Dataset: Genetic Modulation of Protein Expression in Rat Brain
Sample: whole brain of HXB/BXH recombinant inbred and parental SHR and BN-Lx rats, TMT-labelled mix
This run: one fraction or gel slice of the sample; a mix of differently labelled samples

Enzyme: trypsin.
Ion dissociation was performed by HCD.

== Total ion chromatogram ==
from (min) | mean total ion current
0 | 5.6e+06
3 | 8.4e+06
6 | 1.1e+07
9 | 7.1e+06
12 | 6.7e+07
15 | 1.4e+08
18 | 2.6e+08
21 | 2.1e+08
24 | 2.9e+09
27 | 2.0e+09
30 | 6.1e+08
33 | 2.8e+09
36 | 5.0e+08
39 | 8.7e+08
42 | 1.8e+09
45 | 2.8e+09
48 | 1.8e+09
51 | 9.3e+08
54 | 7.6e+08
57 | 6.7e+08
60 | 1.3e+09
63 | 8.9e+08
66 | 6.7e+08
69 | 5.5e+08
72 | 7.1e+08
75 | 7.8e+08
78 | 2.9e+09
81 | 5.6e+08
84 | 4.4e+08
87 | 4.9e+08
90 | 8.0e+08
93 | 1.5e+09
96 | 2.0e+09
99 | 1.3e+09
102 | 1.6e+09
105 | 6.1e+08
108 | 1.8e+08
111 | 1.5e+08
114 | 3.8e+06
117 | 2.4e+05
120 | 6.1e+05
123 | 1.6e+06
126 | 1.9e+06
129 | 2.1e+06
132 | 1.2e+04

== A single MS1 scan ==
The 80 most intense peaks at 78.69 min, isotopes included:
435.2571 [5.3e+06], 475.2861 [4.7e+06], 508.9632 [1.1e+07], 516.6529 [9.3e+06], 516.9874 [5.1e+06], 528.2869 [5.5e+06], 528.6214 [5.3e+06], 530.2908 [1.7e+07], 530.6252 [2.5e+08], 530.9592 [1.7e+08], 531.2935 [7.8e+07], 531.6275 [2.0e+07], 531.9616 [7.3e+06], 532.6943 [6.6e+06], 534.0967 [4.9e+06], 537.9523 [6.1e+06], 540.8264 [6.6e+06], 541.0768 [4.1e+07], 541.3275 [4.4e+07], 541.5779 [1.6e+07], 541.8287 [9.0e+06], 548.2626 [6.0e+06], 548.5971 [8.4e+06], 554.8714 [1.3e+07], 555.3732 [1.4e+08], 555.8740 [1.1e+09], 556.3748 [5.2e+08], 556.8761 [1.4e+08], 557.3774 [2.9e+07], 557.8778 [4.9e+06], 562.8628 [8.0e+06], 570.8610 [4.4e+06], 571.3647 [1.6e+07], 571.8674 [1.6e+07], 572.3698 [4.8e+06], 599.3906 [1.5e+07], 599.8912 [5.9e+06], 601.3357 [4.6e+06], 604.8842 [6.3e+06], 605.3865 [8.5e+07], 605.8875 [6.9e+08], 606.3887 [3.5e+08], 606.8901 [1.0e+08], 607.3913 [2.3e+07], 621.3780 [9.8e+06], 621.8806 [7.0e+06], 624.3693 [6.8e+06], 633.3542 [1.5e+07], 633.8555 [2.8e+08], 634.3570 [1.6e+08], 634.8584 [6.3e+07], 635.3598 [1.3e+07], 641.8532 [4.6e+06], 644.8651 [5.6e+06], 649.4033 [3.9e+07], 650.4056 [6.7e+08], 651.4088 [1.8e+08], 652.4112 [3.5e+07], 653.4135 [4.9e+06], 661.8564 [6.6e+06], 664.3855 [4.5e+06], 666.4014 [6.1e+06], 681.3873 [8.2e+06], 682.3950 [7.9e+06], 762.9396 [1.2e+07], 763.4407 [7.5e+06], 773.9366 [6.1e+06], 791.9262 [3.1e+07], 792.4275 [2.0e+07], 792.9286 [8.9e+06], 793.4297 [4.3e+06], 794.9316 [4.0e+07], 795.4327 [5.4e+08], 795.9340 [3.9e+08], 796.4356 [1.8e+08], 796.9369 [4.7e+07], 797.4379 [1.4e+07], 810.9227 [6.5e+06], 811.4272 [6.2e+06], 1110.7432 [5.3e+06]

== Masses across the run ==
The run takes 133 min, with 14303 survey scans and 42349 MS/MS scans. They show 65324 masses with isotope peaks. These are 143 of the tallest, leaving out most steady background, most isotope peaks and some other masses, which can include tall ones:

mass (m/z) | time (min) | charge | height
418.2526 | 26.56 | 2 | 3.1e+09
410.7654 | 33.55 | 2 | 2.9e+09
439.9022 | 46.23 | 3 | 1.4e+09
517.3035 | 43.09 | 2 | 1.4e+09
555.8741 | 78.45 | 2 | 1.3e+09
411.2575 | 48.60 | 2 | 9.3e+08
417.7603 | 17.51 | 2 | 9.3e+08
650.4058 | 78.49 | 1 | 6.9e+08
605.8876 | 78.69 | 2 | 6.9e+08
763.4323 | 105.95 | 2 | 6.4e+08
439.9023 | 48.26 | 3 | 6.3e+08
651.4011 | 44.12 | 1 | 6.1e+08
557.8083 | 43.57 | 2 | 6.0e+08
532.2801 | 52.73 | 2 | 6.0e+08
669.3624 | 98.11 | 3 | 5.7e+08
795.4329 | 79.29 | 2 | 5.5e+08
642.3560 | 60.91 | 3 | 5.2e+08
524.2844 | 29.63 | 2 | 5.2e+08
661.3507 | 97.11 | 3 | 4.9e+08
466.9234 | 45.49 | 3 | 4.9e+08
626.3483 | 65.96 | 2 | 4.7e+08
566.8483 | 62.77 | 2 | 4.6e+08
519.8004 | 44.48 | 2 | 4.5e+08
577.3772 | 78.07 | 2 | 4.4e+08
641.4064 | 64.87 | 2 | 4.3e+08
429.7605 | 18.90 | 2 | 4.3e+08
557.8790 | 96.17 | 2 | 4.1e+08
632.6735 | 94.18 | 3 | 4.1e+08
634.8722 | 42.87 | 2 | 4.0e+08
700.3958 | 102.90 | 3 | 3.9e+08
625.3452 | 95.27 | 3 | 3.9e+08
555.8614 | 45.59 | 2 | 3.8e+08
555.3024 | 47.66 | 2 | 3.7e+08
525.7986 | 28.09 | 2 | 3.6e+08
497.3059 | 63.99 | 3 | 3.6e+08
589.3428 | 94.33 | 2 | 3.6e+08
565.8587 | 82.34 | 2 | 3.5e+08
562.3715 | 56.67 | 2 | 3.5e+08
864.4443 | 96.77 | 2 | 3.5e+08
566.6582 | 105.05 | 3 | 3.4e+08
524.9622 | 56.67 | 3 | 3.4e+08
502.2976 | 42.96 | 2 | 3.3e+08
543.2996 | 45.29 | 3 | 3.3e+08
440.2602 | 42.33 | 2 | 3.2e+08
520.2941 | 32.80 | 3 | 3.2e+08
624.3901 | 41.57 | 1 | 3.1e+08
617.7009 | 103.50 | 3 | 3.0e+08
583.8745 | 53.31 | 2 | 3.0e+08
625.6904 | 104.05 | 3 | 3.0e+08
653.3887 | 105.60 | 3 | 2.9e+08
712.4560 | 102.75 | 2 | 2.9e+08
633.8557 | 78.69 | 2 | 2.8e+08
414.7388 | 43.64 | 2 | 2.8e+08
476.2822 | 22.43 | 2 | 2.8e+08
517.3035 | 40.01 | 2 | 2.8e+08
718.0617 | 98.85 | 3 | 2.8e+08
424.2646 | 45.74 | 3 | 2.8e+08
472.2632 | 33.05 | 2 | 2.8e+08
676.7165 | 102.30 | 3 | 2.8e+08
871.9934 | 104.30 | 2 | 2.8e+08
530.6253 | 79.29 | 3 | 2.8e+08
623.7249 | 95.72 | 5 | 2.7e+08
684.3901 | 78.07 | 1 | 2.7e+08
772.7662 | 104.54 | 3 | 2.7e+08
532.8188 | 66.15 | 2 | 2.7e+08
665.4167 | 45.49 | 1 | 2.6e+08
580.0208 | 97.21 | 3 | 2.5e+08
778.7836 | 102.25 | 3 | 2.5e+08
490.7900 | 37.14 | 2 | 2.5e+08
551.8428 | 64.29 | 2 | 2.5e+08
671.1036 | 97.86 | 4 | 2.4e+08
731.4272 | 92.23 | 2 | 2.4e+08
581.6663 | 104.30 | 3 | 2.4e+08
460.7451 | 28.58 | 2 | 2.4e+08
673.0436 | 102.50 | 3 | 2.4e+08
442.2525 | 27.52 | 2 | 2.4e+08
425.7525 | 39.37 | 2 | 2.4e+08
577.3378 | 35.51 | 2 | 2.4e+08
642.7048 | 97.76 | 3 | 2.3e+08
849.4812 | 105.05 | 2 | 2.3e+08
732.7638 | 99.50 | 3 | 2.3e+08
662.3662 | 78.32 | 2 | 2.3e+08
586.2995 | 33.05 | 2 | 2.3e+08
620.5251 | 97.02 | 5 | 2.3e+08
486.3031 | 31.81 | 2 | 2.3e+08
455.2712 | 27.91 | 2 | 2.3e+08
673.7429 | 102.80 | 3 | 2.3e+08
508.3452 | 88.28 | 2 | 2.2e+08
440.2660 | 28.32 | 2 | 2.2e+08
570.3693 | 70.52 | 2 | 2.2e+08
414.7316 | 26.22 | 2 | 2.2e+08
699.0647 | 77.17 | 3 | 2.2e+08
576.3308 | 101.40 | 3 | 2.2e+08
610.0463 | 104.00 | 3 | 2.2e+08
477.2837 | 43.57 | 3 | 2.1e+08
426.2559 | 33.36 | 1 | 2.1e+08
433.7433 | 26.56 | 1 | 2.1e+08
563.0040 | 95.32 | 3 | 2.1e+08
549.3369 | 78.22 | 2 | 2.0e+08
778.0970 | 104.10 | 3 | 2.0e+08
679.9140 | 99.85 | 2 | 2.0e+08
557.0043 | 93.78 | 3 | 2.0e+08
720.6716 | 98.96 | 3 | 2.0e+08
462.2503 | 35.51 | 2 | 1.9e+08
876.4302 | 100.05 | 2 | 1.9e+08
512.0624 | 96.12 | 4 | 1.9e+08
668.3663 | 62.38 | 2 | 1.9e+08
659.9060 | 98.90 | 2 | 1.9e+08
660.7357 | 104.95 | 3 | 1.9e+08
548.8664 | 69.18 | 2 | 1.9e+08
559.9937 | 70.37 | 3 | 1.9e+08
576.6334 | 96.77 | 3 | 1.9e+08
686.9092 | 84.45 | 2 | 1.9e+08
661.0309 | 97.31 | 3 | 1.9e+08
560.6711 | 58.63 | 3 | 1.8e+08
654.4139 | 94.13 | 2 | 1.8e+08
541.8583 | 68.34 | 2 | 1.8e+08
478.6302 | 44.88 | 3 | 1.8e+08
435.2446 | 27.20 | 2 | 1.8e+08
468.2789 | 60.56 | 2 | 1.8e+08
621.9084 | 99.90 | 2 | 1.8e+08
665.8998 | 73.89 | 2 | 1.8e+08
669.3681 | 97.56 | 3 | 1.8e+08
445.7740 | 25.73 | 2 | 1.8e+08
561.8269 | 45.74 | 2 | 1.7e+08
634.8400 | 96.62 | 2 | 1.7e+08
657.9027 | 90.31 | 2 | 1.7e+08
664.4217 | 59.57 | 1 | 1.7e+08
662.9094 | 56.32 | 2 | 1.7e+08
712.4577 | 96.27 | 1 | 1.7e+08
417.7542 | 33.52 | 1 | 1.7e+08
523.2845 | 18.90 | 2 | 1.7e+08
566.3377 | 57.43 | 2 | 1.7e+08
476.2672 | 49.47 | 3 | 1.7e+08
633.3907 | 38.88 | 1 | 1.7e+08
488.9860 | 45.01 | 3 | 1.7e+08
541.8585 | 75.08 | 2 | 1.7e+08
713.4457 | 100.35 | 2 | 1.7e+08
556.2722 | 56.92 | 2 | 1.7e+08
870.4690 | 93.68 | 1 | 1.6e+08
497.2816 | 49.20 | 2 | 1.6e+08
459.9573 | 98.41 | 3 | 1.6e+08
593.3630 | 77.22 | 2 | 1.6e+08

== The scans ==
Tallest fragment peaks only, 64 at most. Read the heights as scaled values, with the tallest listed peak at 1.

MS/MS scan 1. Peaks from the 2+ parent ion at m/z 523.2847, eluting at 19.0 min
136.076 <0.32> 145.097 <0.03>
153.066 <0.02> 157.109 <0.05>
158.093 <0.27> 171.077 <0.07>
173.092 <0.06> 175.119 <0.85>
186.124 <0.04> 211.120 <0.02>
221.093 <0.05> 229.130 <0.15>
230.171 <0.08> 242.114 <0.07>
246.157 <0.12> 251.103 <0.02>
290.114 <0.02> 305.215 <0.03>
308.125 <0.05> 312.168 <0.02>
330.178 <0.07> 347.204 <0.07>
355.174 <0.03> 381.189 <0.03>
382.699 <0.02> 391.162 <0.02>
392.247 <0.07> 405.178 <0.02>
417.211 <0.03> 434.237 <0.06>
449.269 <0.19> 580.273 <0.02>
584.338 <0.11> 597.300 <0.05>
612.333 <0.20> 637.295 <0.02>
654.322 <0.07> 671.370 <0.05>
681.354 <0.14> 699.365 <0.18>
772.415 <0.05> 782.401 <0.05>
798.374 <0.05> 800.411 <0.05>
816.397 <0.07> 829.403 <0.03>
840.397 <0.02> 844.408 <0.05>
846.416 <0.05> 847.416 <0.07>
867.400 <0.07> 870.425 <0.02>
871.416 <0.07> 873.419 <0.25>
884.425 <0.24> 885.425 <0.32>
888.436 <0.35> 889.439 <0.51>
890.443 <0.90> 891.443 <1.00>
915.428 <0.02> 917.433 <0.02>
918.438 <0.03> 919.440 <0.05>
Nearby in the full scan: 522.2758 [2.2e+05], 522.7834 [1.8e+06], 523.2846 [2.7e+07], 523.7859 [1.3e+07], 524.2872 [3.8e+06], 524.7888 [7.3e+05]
Possible sequences:
  (tmtpro)-SGYSTAR (confidence 99%)
Ion assignments: 136.076 is immonium Y; 157.109 is y(1)-H2O; 158.093 is y(1)-NH3; 175.119 is y(1); 229.130 is y(2)-NH3; 246.157 is y(2); 290.114 is internal GYS-H2O; 305.215 is intact tag; 308.125 is internal GYS; 330.178 is y(3)-NH3; 347.204 is y(3); 392.247 is b(1); 417.211 is y(4)-NH3; 434.237 is y(4); 449.269 is b(2); 580.273 is y(5)-NH3; 584.338 is a(3); 597.300 is y(5); 612.333 is b(3); 637.295 is y(6)-NH3; 654.322 is y(6); 671.370 is a(4); 681.354 is b(4)-H2O; 699.365 is b(4); 772.415 is a(5); 782.401 is b(5)-H2O; 800.411 is b(5)

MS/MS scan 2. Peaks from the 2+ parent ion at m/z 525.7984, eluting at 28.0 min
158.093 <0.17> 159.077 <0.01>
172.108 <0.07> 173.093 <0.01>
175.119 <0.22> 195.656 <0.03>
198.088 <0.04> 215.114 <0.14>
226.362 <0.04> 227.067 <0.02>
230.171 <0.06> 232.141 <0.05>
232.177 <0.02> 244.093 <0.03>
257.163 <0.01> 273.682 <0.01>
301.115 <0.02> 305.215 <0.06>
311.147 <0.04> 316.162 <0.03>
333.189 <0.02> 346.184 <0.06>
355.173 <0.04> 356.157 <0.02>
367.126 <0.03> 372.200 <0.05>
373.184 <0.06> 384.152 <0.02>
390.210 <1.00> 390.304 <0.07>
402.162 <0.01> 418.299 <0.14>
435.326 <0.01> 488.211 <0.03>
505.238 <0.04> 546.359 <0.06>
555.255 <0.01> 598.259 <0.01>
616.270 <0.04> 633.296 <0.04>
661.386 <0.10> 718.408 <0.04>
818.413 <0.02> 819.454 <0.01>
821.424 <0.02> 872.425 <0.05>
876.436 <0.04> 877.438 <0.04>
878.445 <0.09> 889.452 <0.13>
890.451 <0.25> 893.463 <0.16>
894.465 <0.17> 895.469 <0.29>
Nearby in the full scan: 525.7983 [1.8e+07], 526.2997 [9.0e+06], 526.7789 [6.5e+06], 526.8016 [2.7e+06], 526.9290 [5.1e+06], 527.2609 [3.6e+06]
Possible sequences:
  (tmtpro)-IQDGTGR (confidence 98%)
Ion assignments: 158.093 is y(1)-NH3; 159.077 is internal GT; 175.119 is y(1); 215.114 is y(2)-NH3; 232.141 is y(2); 244.093 is internal QD; 301.115 is internal QDG; 305.215 is intact tag; 316.162 is y(3)-NH3; 333.189 is y(3); 372.200 is y(4)-H2O; 373.184 is y(4)-NH3; 390.210 is y(4); 390.304 is a(1); 402.162 is internal QDGT; 418.299 is b(1); 488.211 is y(5)-NH3; 505.238 is y(5); 546.359 is b(2); 616.270 is y(6)-NH3; 633.296 is y(6); 661.386 is b(3); 718.408 is b(4); 819.454 is b(5)

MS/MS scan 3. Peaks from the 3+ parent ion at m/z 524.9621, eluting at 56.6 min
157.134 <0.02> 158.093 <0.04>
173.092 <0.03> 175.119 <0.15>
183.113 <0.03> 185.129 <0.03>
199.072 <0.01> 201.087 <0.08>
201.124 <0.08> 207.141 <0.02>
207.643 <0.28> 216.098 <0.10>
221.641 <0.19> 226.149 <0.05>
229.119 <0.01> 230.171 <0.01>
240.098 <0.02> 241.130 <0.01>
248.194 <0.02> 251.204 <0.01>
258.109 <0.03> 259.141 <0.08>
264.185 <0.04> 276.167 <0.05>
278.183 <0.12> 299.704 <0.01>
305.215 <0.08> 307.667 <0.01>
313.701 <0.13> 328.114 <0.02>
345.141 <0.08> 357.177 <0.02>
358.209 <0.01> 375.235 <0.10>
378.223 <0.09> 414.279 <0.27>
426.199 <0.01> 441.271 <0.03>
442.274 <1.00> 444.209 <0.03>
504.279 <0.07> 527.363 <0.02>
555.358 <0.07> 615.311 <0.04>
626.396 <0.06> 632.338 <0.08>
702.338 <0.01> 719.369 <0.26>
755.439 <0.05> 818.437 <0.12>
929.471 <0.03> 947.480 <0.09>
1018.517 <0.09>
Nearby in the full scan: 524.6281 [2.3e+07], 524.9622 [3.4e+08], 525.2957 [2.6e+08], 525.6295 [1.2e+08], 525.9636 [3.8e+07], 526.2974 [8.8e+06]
Possible sequences:
  (tmtpro)-HIAEVSQEVTR (confidence 99%)
Ion assignments: 157.134 is internal IA-CO; 158.093 is y(1)-NH3; 173.092 is internal AE-CO; 175.119 is y(1); 183.113 is internal VT-H2O; 185.129 is internal IA; 201.087 is internal AE; 201.124 is internal VT; 216.098 is internal SQ; 221.641 is b(1)^2+; 229.119 is internal EV; 240.098 is internal QE-H2O; 258.109 is internal QE; 259.141 is y(2)-NH3; 276.167 is y(2); 278.183 is b(2)^2+; 305.215 is intact tag; 307.667 is y(5)-H2O^2+; 313.701 is b(3)^2+; 345.141 is internal SQE; 357.177 is internal QEV; 358.209 is y(3)-NH3; 375.235 is y(3); 378.223 is b(4)^2+; 414.279 is a(1); 442.274 is b(1); 444.209 is internal EVSQ; 504.279 is y(4); 527.363 is a(2); 555.358 is b(2); 615.311 is y(5)-NH3; 626.396 is b(3); 632.338 is y(5); 702.338 is y(6)-NH3; 719.369 is y(6); 755.439 is b(4); 818.437 is y(7); 929.471 is y(8)-H2O; 947.480 is y(8); 1018.517 is y(9)

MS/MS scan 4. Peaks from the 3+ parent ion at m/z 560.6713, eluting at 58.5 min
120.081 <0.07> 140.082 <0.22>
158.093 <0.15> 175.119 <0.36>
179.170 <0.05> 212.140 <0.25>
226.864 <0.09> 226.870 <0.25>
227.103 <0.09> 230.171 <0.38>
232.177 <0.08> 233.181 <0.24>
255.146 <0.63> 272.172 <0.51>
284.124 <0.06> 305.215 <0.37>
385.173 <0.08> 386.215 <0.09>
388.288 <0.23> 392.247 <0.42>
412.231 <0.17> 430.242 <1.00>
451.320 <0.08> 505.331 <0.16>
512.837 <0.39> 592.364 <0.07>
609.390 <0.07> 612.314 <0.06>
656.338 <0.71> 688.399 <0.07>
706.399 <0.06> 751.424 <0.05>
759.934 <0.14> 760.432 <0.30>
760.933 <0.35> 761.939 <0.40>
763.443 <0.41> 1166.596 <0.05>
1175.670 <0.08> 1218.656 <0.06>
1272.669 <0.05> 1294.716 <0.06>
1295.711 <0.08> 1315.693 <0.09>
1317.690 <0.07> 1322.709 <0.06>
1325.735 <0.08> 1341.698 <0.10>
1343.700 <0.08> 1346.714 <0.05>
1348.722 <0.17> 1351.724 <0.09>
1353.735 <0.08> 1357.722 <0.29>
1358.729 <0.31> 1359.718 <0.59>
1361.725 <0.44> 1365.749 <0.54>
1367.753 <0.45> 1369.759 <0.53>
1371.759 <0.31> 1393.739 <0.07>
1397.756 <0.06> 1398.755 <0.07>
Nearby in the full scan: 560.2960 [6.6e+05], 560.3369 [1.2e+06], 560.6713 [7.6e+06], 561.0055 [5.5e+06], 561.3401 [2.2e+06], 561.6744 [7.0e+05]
Possible sequences:
  (tmtpro)-SISK(tmtpro)PEGTPR (confidence 99%)
Ion assignments: 158.093 is y(1)-NH3; 175.119 is y(1); 255.146 is y(2)-NH3; 272.172 is y(2); 284.124 is internal PEG; 305.215 is intact tag; 385.173 is internal PEGT; 392.247 is b(1); 412.231 is y(4)-H2O; 430.242 is y(4); 505.331 is b(2); 512.837 is b(4)^2+; 592.364 is b(3); 656.338 is y(6); 1175.670 is y(8)

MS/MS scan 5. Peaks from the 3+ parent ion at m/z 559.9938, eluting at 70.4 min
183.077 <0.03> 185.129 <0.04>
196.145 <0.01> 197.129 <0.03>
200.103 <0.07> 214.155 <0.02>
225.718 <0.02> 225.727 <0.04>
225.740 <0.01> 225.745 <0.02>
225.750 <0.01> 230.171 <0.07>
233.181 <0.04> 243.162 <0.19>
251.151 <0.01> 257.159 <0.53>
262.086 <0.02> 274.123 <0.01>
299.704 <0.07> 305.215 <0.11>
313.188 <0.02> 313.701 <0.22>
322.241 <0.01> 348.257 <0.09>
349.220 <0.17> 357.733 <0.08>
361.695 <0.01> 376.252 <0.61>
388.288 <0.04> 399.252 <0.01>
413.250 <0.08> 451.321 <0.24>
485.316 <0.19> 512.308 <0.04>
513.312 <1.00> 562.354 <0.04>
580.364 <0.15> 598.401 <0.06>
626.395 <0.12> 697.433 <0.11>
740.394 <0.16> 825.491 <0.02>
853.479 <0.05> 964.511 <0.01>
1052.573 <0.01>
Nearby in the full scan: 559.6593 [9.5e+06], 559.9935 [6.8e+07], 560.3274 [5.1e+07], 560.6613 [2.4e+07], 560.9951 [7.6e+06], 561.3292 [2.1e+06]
Possible sequences:
  (tmtpro)-AHIAQLC(cam)EK(tmtpro) (confidence 99%)
Ion assignments: 185.129 is internal IA; 200.103 is internal AQ; 251.151 is internal HI; 257.159 is b(2)^2+; 274.123 is internal LC(cam); 305.215 is intact tag; 313.188 is internal IAQ; 313.701 is b(3)^2+; 348.257 is a(1); 349.220 is b(4)^2+; 361.695 is y(3)-H2O^2+; 376.252 is b(1); 413.250 is b(5)^2+; 451.321 is y(1); 485.316 is a(2); 513.312 is b(2); 562.354 is y(2)-H2O; 580.364 is y(2); 598.401 is a(3); 626.395 is b(3); 697.433 is b(4); 740.394 is y(3); 825.491 is b(5); 853.479 is y(4); 964.511 is y(5)-NH3; 1052.573 is y(6)

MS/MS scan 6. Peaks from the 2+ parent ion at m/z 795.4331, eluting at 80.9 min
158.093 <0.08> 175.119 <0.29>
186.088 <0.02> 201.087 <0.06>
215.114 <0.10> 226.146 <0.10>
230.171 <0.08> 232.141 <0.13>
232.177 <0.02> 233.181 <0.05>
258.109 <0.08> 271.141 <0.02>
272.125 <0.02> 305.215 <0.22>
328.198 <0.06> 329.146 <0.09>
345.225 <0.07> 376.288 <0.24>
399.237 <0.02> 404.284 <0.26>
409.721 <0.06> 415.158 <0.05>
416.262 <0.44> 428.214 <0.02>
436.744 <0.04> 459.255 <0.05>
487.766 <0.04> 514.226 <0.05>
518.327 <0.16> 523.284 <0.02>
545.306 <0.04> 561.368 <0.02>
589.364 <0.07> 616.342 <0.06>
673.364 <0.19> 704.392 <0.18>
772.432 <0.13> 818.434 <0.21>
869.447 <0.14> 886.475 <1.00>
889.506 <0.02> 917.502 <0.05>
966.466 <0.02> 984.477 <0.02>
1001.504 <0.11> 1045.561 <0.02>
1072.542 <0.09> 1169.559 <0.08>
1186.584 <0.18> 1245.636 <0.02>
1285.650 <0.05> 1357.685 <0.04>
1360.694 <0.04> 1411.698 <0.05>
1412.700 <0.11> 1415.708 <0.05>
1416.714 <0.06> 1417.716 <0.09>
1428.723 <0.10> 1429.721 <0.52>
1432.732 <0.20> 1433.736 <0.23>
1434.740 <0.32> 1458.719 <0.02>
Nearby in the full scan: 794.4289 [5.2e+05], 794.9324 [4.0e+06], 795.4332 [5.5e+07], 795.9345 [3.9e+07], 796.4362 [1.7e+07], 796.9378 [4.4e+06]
Possible sequences:
  (tmtpro)-VNADNVGAEALGR (confidence 99%)
Ion assignments: 158.093 is y(1)-NH3; 175.119 is y(1); 186.088 is internal NA; 201.087 is internal AE; 215.114 is y(2)-NH3; 232.141 is y(2); 258.109 is internal GAE; 271.141 is internal NVG; 272.125 is internal AEA; 305.215 is intact tag; 328.198 is y(3)-NH3; 329.146 is internal DNV; 345.225 is y(3); 376.288 is a(1); 399.237 is y(4)-NH3; 404.284 is b(1); 415.158 is internal NADN; 416.262 is y(4); 518.327 is b(2); 545.306 is y(5); 561.368 is a(3); 589.364 is b(3); 616.342 is y(6); 673.364 is y(7); 704.392 is b(4); 772.432 is y(8); 818.434 is b(5); 869.447 is y(9)-NH3; 886.475 is y(9); 889.506 is a(6); 917.502 is b(6); 984.477 is y(10)-NH3; 1001.504 is y(10); 1045.561 is b(8); 1072.542 is y(11); 1169.559 is y(12)-NH3; 1186.584 is y(12); 1245.636 is b(10)

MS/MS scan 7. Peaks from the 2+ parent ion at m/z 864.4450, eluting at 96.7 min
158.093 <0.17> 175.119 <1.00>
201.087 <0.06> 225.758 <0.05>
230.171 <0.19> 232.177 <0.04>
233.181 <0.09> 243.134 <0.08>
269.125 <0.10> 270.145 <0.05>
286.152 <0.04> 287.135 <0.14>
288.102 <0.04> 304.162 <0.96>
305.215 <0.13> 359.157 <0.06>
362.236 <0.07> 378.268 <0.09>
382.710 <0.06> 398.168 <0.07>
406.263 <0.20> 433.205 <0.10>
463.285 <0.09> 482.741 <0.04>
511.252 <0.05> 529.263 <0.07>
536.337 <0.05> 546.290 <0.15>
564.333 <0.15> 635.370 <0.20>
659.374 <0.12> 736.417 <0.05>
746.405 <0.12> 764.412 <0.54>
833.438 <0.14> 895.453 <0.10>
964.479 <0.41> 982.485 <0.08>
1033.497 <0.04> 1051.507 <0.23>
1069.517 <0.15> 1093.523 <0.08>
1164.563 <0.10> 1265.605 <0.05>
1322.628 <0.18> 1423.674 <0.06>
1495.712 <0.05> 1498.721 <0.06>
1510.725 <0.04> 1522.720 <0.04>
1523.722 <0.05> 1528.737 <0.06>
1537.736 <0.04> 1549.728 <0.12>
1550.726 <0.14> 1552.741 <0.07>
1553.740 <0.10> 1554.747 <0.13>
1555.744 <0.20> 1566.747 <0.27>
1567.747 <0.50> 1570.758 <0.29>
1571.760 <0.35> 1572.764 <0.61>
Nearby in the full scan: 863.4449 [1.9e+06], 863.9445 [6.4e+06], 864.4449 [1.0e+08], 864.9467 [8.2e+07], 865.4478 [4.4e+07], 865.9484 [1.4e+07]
Possible sequences:
  (tmtpro)-TGTAEMSSILEER (confidence 99%)
Ion assignments: 158.093 is y(1)-NH3; 175.119 is y(1); 201.087 is internal AE; 243.134 is internal LE; 286.152 is y(2)-H2O; 287.135 is y(2)-NH3; 304.162 is y(2); 305.215 is intact tag; 359.157 is internal GTAE; 378.268 is a(1); 406.263 is b(1); 433.205 is y(3); 463.285 is b(2); 482.741 is y(8)^2+; 529.263 is y(4)-NH3; 536.337 is a(3); 546.290 is y(4); 564.333 is b(3); 635.370 is b(4); 659.374 is y(5); 736.417 is a(5); 746.405 is y(6); 764.412 is b(5); 833.438 is y(7); 895.453 is b(6); 964.479 is y(8); 982.485 is b(7); 1051.507 is b(8)-H2O; 1069.517 is b(8); 1093.523 is y(9); 1164.563 is y(10); 1265.605 is y(11); 1322.628 is y(12)

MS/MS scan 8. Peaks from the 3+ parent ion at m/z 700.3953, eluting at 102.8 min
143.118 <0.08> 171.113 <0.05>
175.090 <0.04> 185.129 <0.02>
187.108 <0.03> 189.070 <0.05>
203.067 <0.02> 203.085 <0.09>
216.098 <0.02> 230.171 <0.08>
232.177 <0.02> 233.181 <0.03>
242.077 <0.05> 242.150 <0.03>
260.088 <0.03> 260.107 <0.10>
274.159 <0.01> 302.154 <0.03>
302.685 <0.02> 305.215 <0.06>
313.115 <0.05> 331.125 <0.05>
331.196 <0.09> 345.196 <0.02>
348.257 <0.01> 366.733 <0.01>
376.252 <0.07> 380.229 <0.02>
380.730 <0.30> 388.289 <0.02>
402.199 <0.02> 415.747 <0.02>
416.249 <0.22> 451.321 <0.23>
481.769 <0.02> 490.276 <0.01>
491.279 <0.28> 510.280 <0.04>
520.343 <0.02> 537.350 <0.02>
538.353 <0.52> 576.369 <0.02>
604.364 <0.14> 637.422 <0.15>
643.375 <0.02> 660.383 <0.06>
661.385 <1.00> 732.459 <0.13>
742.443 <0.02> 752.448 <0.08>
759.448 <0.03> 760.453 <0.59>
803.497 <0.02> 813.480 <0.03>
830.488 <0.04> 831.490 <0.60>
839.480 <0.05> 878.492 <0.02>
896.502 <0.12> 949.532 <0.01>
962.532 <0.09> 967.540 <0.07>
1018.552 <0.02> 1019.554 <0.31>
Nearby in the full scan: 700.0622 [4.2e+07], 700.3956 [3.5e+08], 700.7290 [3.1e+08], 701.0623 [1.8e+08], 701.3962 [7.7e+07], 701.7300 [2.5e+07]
Possible sequences:
  (tmtpro)-ADIGVAMGIAGSDVSK(tmtpro) (confidence 99%)
Ion assignments: 143.118 is internal IG-CO; 171.113 is internal IG; 175.090 is internal AM-CO; 185.129 is internal IA; 187.108 is internal VS; 189.070 is internal MG; 203.067 is internal SD; 203.085 is internal AM; 216.098 is internal AGS; 242.077 is internal GSD-H2O; 242.150 is internal GIA; 260.088 is internal GSD; 260.107 is internal AMG; 302.154 is internal VAM; 305.215 is intact tag; 331.125 is internal AGSD; 348.257 is a(1); 376.252 is b(1); 451.321 is y(1); 491.279 is b(2); 520.343 is y(2)-H2O; 538.353 is y(2); 576.369 is a(3); 604.364 is b(3); 637.422 is y(3); 643.375 is b(4)-H2O; 661.385 is b(4); 732.459 is a(5); 742.443 is b(5)-H2O; 752.448 is y(4); 760.453 is b(5); 803.497 is a(6); 813.480 is b(6)-H2O; 831.490 is b(6); 839.480 is y(5); 878.492 is y(6)-H2O; 896.502 is y(6); 949.532 is y(7)-H2O; 962.532 is b(7); 967.540 is y(7); 1019.554 is b(8)

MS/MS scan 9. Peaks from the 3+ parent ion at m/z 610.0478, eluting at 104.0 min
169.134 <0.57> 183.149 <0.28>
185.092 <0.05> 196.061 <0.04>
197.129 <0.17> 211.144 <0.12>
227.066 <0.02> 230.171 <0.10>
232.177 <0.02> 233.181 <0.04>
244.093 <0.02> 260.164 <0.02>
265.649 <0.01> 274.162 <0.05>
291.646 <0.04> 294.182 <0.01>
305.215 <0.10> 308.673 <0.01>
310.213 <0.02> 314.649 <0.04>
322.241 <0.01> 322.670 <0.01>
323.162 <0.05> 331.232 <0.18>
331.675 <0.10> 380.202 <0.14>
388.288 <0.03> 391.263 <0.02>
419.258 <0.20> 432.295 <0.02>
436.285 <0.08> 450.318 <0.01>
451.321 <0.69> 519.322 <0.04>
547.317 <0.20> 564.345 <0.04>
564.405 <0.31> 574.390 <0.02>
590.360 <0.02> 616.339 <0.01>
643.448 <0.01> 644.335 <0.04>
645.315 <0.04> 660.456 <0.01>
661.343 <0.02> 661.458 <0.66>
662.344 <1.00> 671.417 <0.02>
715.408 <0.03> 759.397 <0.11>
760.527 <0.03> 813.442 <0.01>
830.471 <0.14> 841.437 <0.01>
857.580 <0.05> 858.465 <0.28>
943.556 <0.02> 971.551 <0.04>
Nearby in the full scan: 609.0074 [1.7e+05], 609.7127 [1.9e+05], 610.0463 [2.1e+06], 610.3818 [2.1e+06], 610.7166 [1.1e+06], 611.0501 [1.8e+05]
Possible sequences:
  (tmtpro)-NQDPVIPVPLK(tmtpro) (confidence 99%)
Ion assignments: 169.134 is internal PV-CO; 183.149 is internal IP-CO; 197.129 is internal PV; 211.144 is internal IP; 244.093 is internal QD; 294.182 is internal PVP; 305.215 is intact tag; 310.213 is internal PVI; 331.232 is y(3)^2+; 391.263 is a(1); 419.258 is b(1); 451.321 is y(1); 519.322 is a(2); 547.317 is b(2); 564.405 is y(2); 643.448 is y(3)-H2O; 644.335 is b(3)-H2O; 645.315 is b(3)-NH3; 661.458 is y(3); 662.344 is b(3); 759.397 is b(4); 760.527 is y(4); 830.471 is a(5); 841.437 is b(5)-NH3; 857.580 is y(5); 858.465 is b(5); 943.556 is a(6); 971.551 is b(6)

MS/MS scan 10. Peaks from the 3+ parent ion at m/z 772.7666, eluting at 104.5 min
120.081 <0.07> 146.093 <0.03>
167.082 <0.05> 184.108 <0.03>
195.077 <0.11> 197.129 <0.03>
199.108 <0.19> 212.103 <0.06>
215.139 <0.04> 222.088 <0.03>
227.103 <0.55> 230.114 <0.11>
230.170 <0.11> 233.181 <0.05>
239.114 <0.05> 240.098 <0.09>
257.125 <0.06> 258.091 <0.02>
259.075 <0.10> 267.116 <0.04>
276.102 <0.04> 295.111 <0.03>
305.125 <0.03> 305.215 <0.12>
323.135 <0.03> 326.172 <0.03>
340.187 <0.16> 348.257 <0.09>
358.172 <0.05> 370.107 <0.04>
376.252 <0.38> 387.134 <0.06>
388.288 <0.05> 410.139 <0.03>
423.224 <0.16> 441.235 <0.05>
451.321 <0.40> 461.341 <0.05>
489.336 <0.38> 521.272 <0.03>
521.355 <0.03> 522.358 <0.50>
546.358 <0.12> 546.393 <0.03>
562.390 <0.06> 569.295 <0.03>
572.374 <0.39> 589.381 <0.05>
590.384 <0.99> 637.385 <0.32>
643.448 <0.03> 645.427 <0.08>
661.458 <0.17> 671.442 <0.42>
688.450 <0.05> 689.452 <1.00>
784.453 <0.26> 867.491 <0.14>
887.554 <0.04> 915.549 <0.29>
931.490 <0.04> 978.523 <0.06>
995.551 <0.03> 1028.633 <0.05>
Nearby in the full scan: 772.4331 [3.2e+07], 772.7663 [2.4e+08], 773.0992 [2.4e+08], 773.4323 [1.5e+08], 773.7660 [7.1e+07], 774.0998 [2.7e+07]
Possible sequences:
  (tmtpro)-ALTVPELTQQM(ox)FDAK(tmtpro) (confidence 99%)
Ion assignments: 120.081 is immonium F; 197.129 is internal VP; 199.108 is internal PE-CO; 212.103 is internal TQ-H2O; 215.139 is internal LT; 227.103 is internal PE; 230.114 is internal TQ; 257.125 is internal QQ; 267.116 is internal M(ox)F-CO; 276.102 is internal QM(ox); 295.111 is internal M(ox)F; 305.215 is intact tag; 326.172 is internal VPE; 340.187 is internal PEL; 348.257 is a(1); 358.172 is internal TQQ; 376.252 is b(1); 410.139 is internal M(ox)FD; 441.235 is internal PELT; 451.321 is y(1); 461.341 is a(2); 489.336 is b(2); 521.272 is y(6)-H2O^2+; 522.358 is y(2); 562.390 is a(3); 569.295 is internal PELTQ; 572.374 is b(3)-H2O; 590.384 is b(3); 637.385 is y(3); 661.458 is a(4); 671.442 is b(4)-H2O; 689.452 is b(4); 784.453 is y(4); 867.491 is y(5)-CH4SO; 887.554 is a(6); 915.549 is b(6); 931.490 is y(5); 995.551 is y(6)-CH4SO; 1028.633 is b(7)

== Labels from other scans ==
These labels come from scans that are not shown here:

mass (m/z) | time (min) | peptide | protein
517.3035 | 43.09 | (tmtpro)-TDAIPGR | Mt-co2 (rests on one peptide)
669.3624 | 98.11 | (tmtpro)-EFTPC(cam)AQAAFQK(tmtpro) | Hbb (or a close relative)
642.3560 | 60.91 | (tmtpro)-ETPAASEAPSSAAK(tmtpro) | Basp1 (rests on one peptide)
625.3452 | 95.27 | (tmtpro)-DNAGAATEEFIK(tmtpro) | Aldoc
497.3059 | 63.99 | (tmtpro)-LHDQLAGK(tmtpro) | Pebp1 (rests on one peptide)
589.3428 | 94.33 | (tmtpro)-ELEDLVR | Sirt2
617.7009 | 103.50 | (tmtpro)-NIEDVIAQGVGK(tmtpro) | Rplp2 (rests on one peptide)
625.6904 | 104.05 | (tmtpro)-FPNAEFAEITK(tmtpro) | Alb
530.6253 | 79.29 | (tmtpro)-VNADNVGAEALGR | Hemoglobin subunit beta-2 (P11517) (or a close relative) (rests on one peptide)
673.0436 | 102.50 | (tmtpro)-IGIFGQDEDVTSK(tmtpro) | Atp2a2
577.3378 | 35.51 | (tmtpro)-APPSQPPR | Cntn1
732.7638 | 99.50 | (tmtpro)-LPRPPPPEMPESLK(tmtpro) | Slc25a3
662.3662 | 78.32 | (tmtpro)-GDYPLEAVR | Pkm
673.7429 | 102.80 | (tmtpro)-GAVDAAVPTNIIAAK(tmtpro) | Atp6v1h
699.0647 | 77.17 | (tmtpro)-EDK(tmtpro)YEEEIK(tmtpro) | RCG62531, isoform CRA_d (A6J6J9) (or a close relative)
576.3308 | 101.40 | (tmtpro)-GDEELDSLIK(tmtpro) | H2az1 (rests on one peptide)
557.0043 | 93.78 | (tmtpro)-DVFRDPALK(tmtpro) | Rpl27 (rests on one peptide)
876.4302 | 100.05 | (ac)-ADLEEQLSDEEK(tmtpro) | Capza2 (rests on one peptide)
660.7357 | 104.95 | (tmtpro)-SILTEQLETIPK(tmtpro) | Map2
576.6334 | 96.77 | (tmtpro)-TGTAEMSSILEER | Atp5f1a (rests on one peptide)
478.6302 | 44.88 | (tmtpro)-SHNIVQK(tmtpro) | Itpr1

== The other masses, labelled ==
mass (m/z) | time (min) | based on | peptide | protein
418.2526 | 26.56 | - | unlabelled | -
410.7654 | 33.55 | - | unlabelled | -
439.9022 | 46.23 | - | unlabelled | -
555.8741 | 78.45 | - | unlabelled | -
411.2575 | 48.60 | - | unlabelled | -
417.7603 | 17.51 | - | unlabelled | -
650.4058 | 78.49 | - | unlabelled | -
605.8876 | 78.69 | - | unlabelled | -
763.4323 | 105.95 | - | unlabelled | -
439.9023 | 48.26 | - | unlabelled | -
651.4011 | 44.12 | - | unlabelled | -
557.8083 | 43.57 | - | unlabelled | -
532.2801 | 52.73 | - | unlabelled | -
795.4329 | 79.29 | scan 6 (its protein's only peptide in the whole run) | (tmtpro)-VNADNVGAEALGR | Hemoglobin subunit beta-2 (P11517) (or a close relative) (rests on one peptide)
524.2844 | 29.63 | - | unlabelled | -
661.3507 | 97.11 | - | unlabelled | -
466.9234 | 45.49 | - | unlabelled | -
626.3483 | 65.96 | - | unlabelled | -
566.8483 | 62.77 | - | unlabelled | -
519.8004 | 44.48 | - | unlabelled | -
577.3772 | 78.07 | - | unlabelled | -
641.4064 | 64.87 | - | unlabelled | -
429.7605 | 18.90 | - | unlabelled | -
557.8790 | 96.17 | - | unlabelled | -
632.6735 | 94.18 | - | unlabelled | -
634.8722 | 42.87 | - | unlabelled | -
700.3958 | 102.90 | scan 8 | (tmtpro)-ADIGVAMGIAGSDVSK(tmtpro) | Atp1a3
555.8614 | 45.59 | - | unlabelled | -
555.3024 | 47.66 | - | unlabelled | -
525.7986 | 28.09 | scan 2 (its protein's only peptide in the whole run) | (tmtpro)-IQDGTGR | Necap1 (rests on one peptide)
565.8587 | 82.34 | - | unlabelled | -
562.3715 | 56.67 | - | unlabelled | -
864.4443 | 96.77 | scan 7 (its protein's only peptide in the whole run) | (tmtpro)-TGTAEMSSILEER | Atp5f1a (rests on one peptide)
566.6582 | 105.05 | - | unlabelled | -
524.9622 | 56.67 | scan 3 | (tmtpro)-HIAEVSQEVTR | Stxbp1
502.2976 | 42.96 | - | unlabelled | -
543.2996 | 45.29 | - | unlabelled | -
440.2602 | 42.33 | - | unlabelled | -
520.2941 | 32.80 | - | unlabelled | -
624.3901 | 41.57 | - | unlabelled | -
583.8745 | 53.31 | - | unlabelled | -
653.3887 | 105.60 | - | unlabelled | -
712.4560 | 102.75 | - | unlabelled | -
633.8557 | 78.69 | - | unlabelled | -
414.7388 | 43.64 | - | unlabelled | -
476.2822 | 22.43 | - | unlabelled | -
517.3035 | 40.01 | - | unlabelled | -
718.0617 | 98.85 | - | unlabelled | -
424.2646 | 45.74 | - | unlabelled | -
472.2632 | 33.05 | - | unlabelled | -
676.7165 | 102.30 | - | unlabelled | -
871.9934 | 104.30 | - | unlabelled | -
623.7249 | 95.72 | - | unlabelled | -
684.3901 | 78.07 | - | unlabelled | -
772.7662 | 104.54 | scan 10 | (tmtpro)-ALTVPELTQQM(ox)FDAK(tmtpro) | Tubb4b (or a close relative)
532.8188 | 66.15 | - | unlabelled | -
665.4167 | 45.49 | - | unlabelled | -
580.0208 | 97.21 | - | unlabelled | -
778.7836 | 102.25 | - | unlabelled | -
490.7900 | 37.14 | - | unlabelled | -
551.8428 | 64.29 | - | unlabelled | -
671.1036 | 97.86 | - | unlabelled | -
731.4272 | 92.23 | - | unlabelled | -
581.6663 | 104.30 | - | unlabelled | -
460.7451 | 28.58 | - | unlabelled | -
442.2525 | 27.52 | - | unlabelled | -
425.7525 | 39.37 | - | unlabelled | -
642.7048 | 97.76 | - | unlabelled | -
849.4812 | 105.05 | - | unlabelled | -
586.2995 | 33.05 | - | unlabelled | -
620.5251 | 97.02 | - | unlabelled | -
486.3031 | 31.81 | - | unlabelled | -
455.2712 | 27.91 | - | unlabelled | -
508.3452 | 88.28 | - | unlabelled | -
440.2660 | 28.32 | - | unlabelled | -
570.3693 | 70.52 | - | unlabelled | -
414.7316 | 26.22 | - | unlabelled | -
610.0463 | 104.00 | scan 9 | (tmtpro)-NQDPVIPVPLK(tmtpro) | Map6
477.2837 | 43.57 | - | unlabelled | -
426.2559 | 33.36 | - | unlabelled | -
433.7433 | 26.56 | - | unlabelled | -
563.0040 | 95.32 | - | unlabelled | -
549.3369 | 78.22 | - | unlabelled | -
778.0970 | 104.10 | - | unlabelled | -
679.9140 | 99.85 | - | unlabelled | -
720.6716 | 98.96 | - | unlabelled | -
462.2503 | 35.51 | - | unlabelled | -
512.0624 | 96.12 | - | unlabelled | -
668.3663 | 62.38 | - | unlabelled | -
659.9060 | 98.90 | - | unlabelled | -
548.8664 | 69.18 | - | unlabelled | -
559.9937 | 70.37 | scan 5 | (tmtpro)-AHIAQLC(cam)EK(tmtpro) | Cltc
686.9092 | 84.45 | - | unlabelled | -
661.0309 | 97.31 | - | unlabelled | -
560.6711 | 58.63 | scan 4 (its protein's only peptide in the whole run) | (tmtpro)-SISK(tmtpro)PEGTPR | Igg-2a (rests on one peptide)
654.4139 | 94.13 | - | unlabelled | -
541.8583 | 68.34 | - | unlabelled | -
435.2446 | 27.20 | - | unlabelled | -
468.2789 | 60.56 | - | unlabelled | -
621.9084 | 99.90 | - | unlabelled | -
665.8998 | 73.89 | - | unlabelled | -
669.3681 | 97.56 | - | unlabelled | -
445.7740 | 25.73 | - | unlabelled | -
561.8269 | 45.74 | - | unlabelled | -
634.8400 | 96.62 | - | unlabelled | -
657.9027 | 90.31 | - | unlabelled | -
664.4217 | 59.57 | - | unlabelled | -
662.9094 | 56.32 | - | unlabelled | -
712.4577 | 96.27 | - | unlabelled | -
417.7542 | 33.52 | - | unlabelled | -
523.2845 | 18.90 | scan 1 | (tmtpro)-SGYSTAR | Nefl
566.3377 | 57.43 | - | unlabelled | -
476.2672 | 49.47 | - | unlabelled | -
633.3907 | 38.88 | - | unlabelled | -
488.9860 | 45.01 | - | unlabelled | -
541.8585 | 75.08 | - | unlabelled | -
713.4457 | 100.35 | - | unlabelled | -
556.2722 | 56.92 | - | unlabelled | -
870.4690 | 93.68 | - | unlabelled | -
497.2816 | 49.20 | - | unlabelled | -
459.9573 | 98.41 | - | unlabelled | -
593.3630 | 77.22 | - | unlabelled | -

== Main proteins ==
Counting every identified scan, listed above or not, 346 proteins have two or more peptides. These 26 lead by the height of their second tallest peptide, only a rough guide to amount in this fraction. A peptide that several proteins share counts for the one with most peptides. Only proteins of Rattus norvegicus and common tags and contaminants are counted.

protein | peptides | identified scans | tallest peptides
Albumin (Alb, P02770) | 4 | 18 | 3.0e+08 1.9e+08 1.1e+08
Neurofilament light polypeptide (Nefl, P19527) | 7 | 41 | 1.7e+08 1.4e+08 1.2e+08
Solute carrier family 25 member 3 (Slc25a3, P16036) | 2 | 10 | 2.3e+08 1.4e+08
Malate dehydrogenase, cytoplasmic (Mdh1, O88989) | 3 | 23 | 1.1e+08 1.0e+08 9.2e+07
Microtubule-associated protein 2 (Map2, P15146) | 7 | 20 | 1.9e+08 1.0e+08 5.8e+07
Fructose-bisphosphate aldolase C (Aldoc, P09117) | 4 | 18 | 3.9e+08 8.1e+07 1.9e+05
Sarcoplasmic/endoplasmic reticulum calcium ATPase 2 (Atp2a2, P11507) | 5 | 15 | 2.4e+08 8.0e+07 1.4e+07
Actin, cytoplasmic 2 (Actg1, P63259) (or a close relative) | 4 | 8 | 1.2e+08 7.8e+07 4.7e+06
Tubulin beta-4B chain (Tubb4b, Q6P9T8) (or a close relative) | 6 | 36 | 2.7e+08 7.7e+07 3.2e+07
Clathrin heavy chain 1 (Cltc, P11442) | 9 | 23 | 1.9e+08 7.4e+07 3.5e+07
Serotransferrin (Tf, P12346) | 3 | 8 | 1.2e+08 7.4e+07 3.4e+07
Pyruvate kinase PKM (Pkm, P11980) | 3 | 6 | 2.3e+08 5.2e+07 2.5e+05
Nuclear migration protein nudC (Nudc, Q63525) | 3 | 8 | 1.2e+08 5.1e+07 4.8e+06
Hemoglobin subunit beta-1 (Hbb, P02091) | 4 | 9 | 5.7e+08 5.0e+07 2.0e+07
Neurochondrin (Ncdn, O35095) | 2 | 6 | 5.4e+07 5.0e+07
Plectin (Plec, P30427) | 10 | 16 | 7.7e+07 4.9e+07 4.1e+07
Dihydropyrimidinase-related protein 2 (Dpysl2, A0A8I6ANE0) | 4 | 24 | 2.7e+08 4.7e+07 2.0e+06
Limbic system-associated membrane protein (Lsamp, Q62813) | 2 | 6 | 5.2e+07 4.4e+07
Mitogen-activated protein kinase 3 (Mapk3, P21708) | 3 | 4 | 4.5e+07 4.3e+07 1.0e+05
Elongation factor 2 (Eef2, P05197) | 4 | 8 | 1.0e+08 4.2e+07 2.2e+07
Microtubule-associated protein 1B (Map1b, P15205) | 7 | 19 | 7.6e+07 4.1e+07 2.9e+07
Sodium/potassium-transporting ATPase subunit alpha-2 (Atp1a2, P06686) | 3 | 7 | 4.8e+07 4.0e+07 0
Stress-70 protein, mitochondrial (Hspa9, P48721) | 4 | 7 | 1.1e+08 3.7e+07 1.4e+07
Microtubule-associated protein 1A (Map1a, P34926) | 6 | 12 | 7.0e+07 3.6e+07 6.0e+06
Ubiquitin-ribosomal protein eL40 fusion protein (Uba52, P62986) (or a close relative) | 2 | 11 | 2.0e+08 3.5e+07
Isoaspartyl peptidase/L-asparaginase (Asrgl1, Q8VI04) | 2 | 5 | 6.3e+07 3.5e+07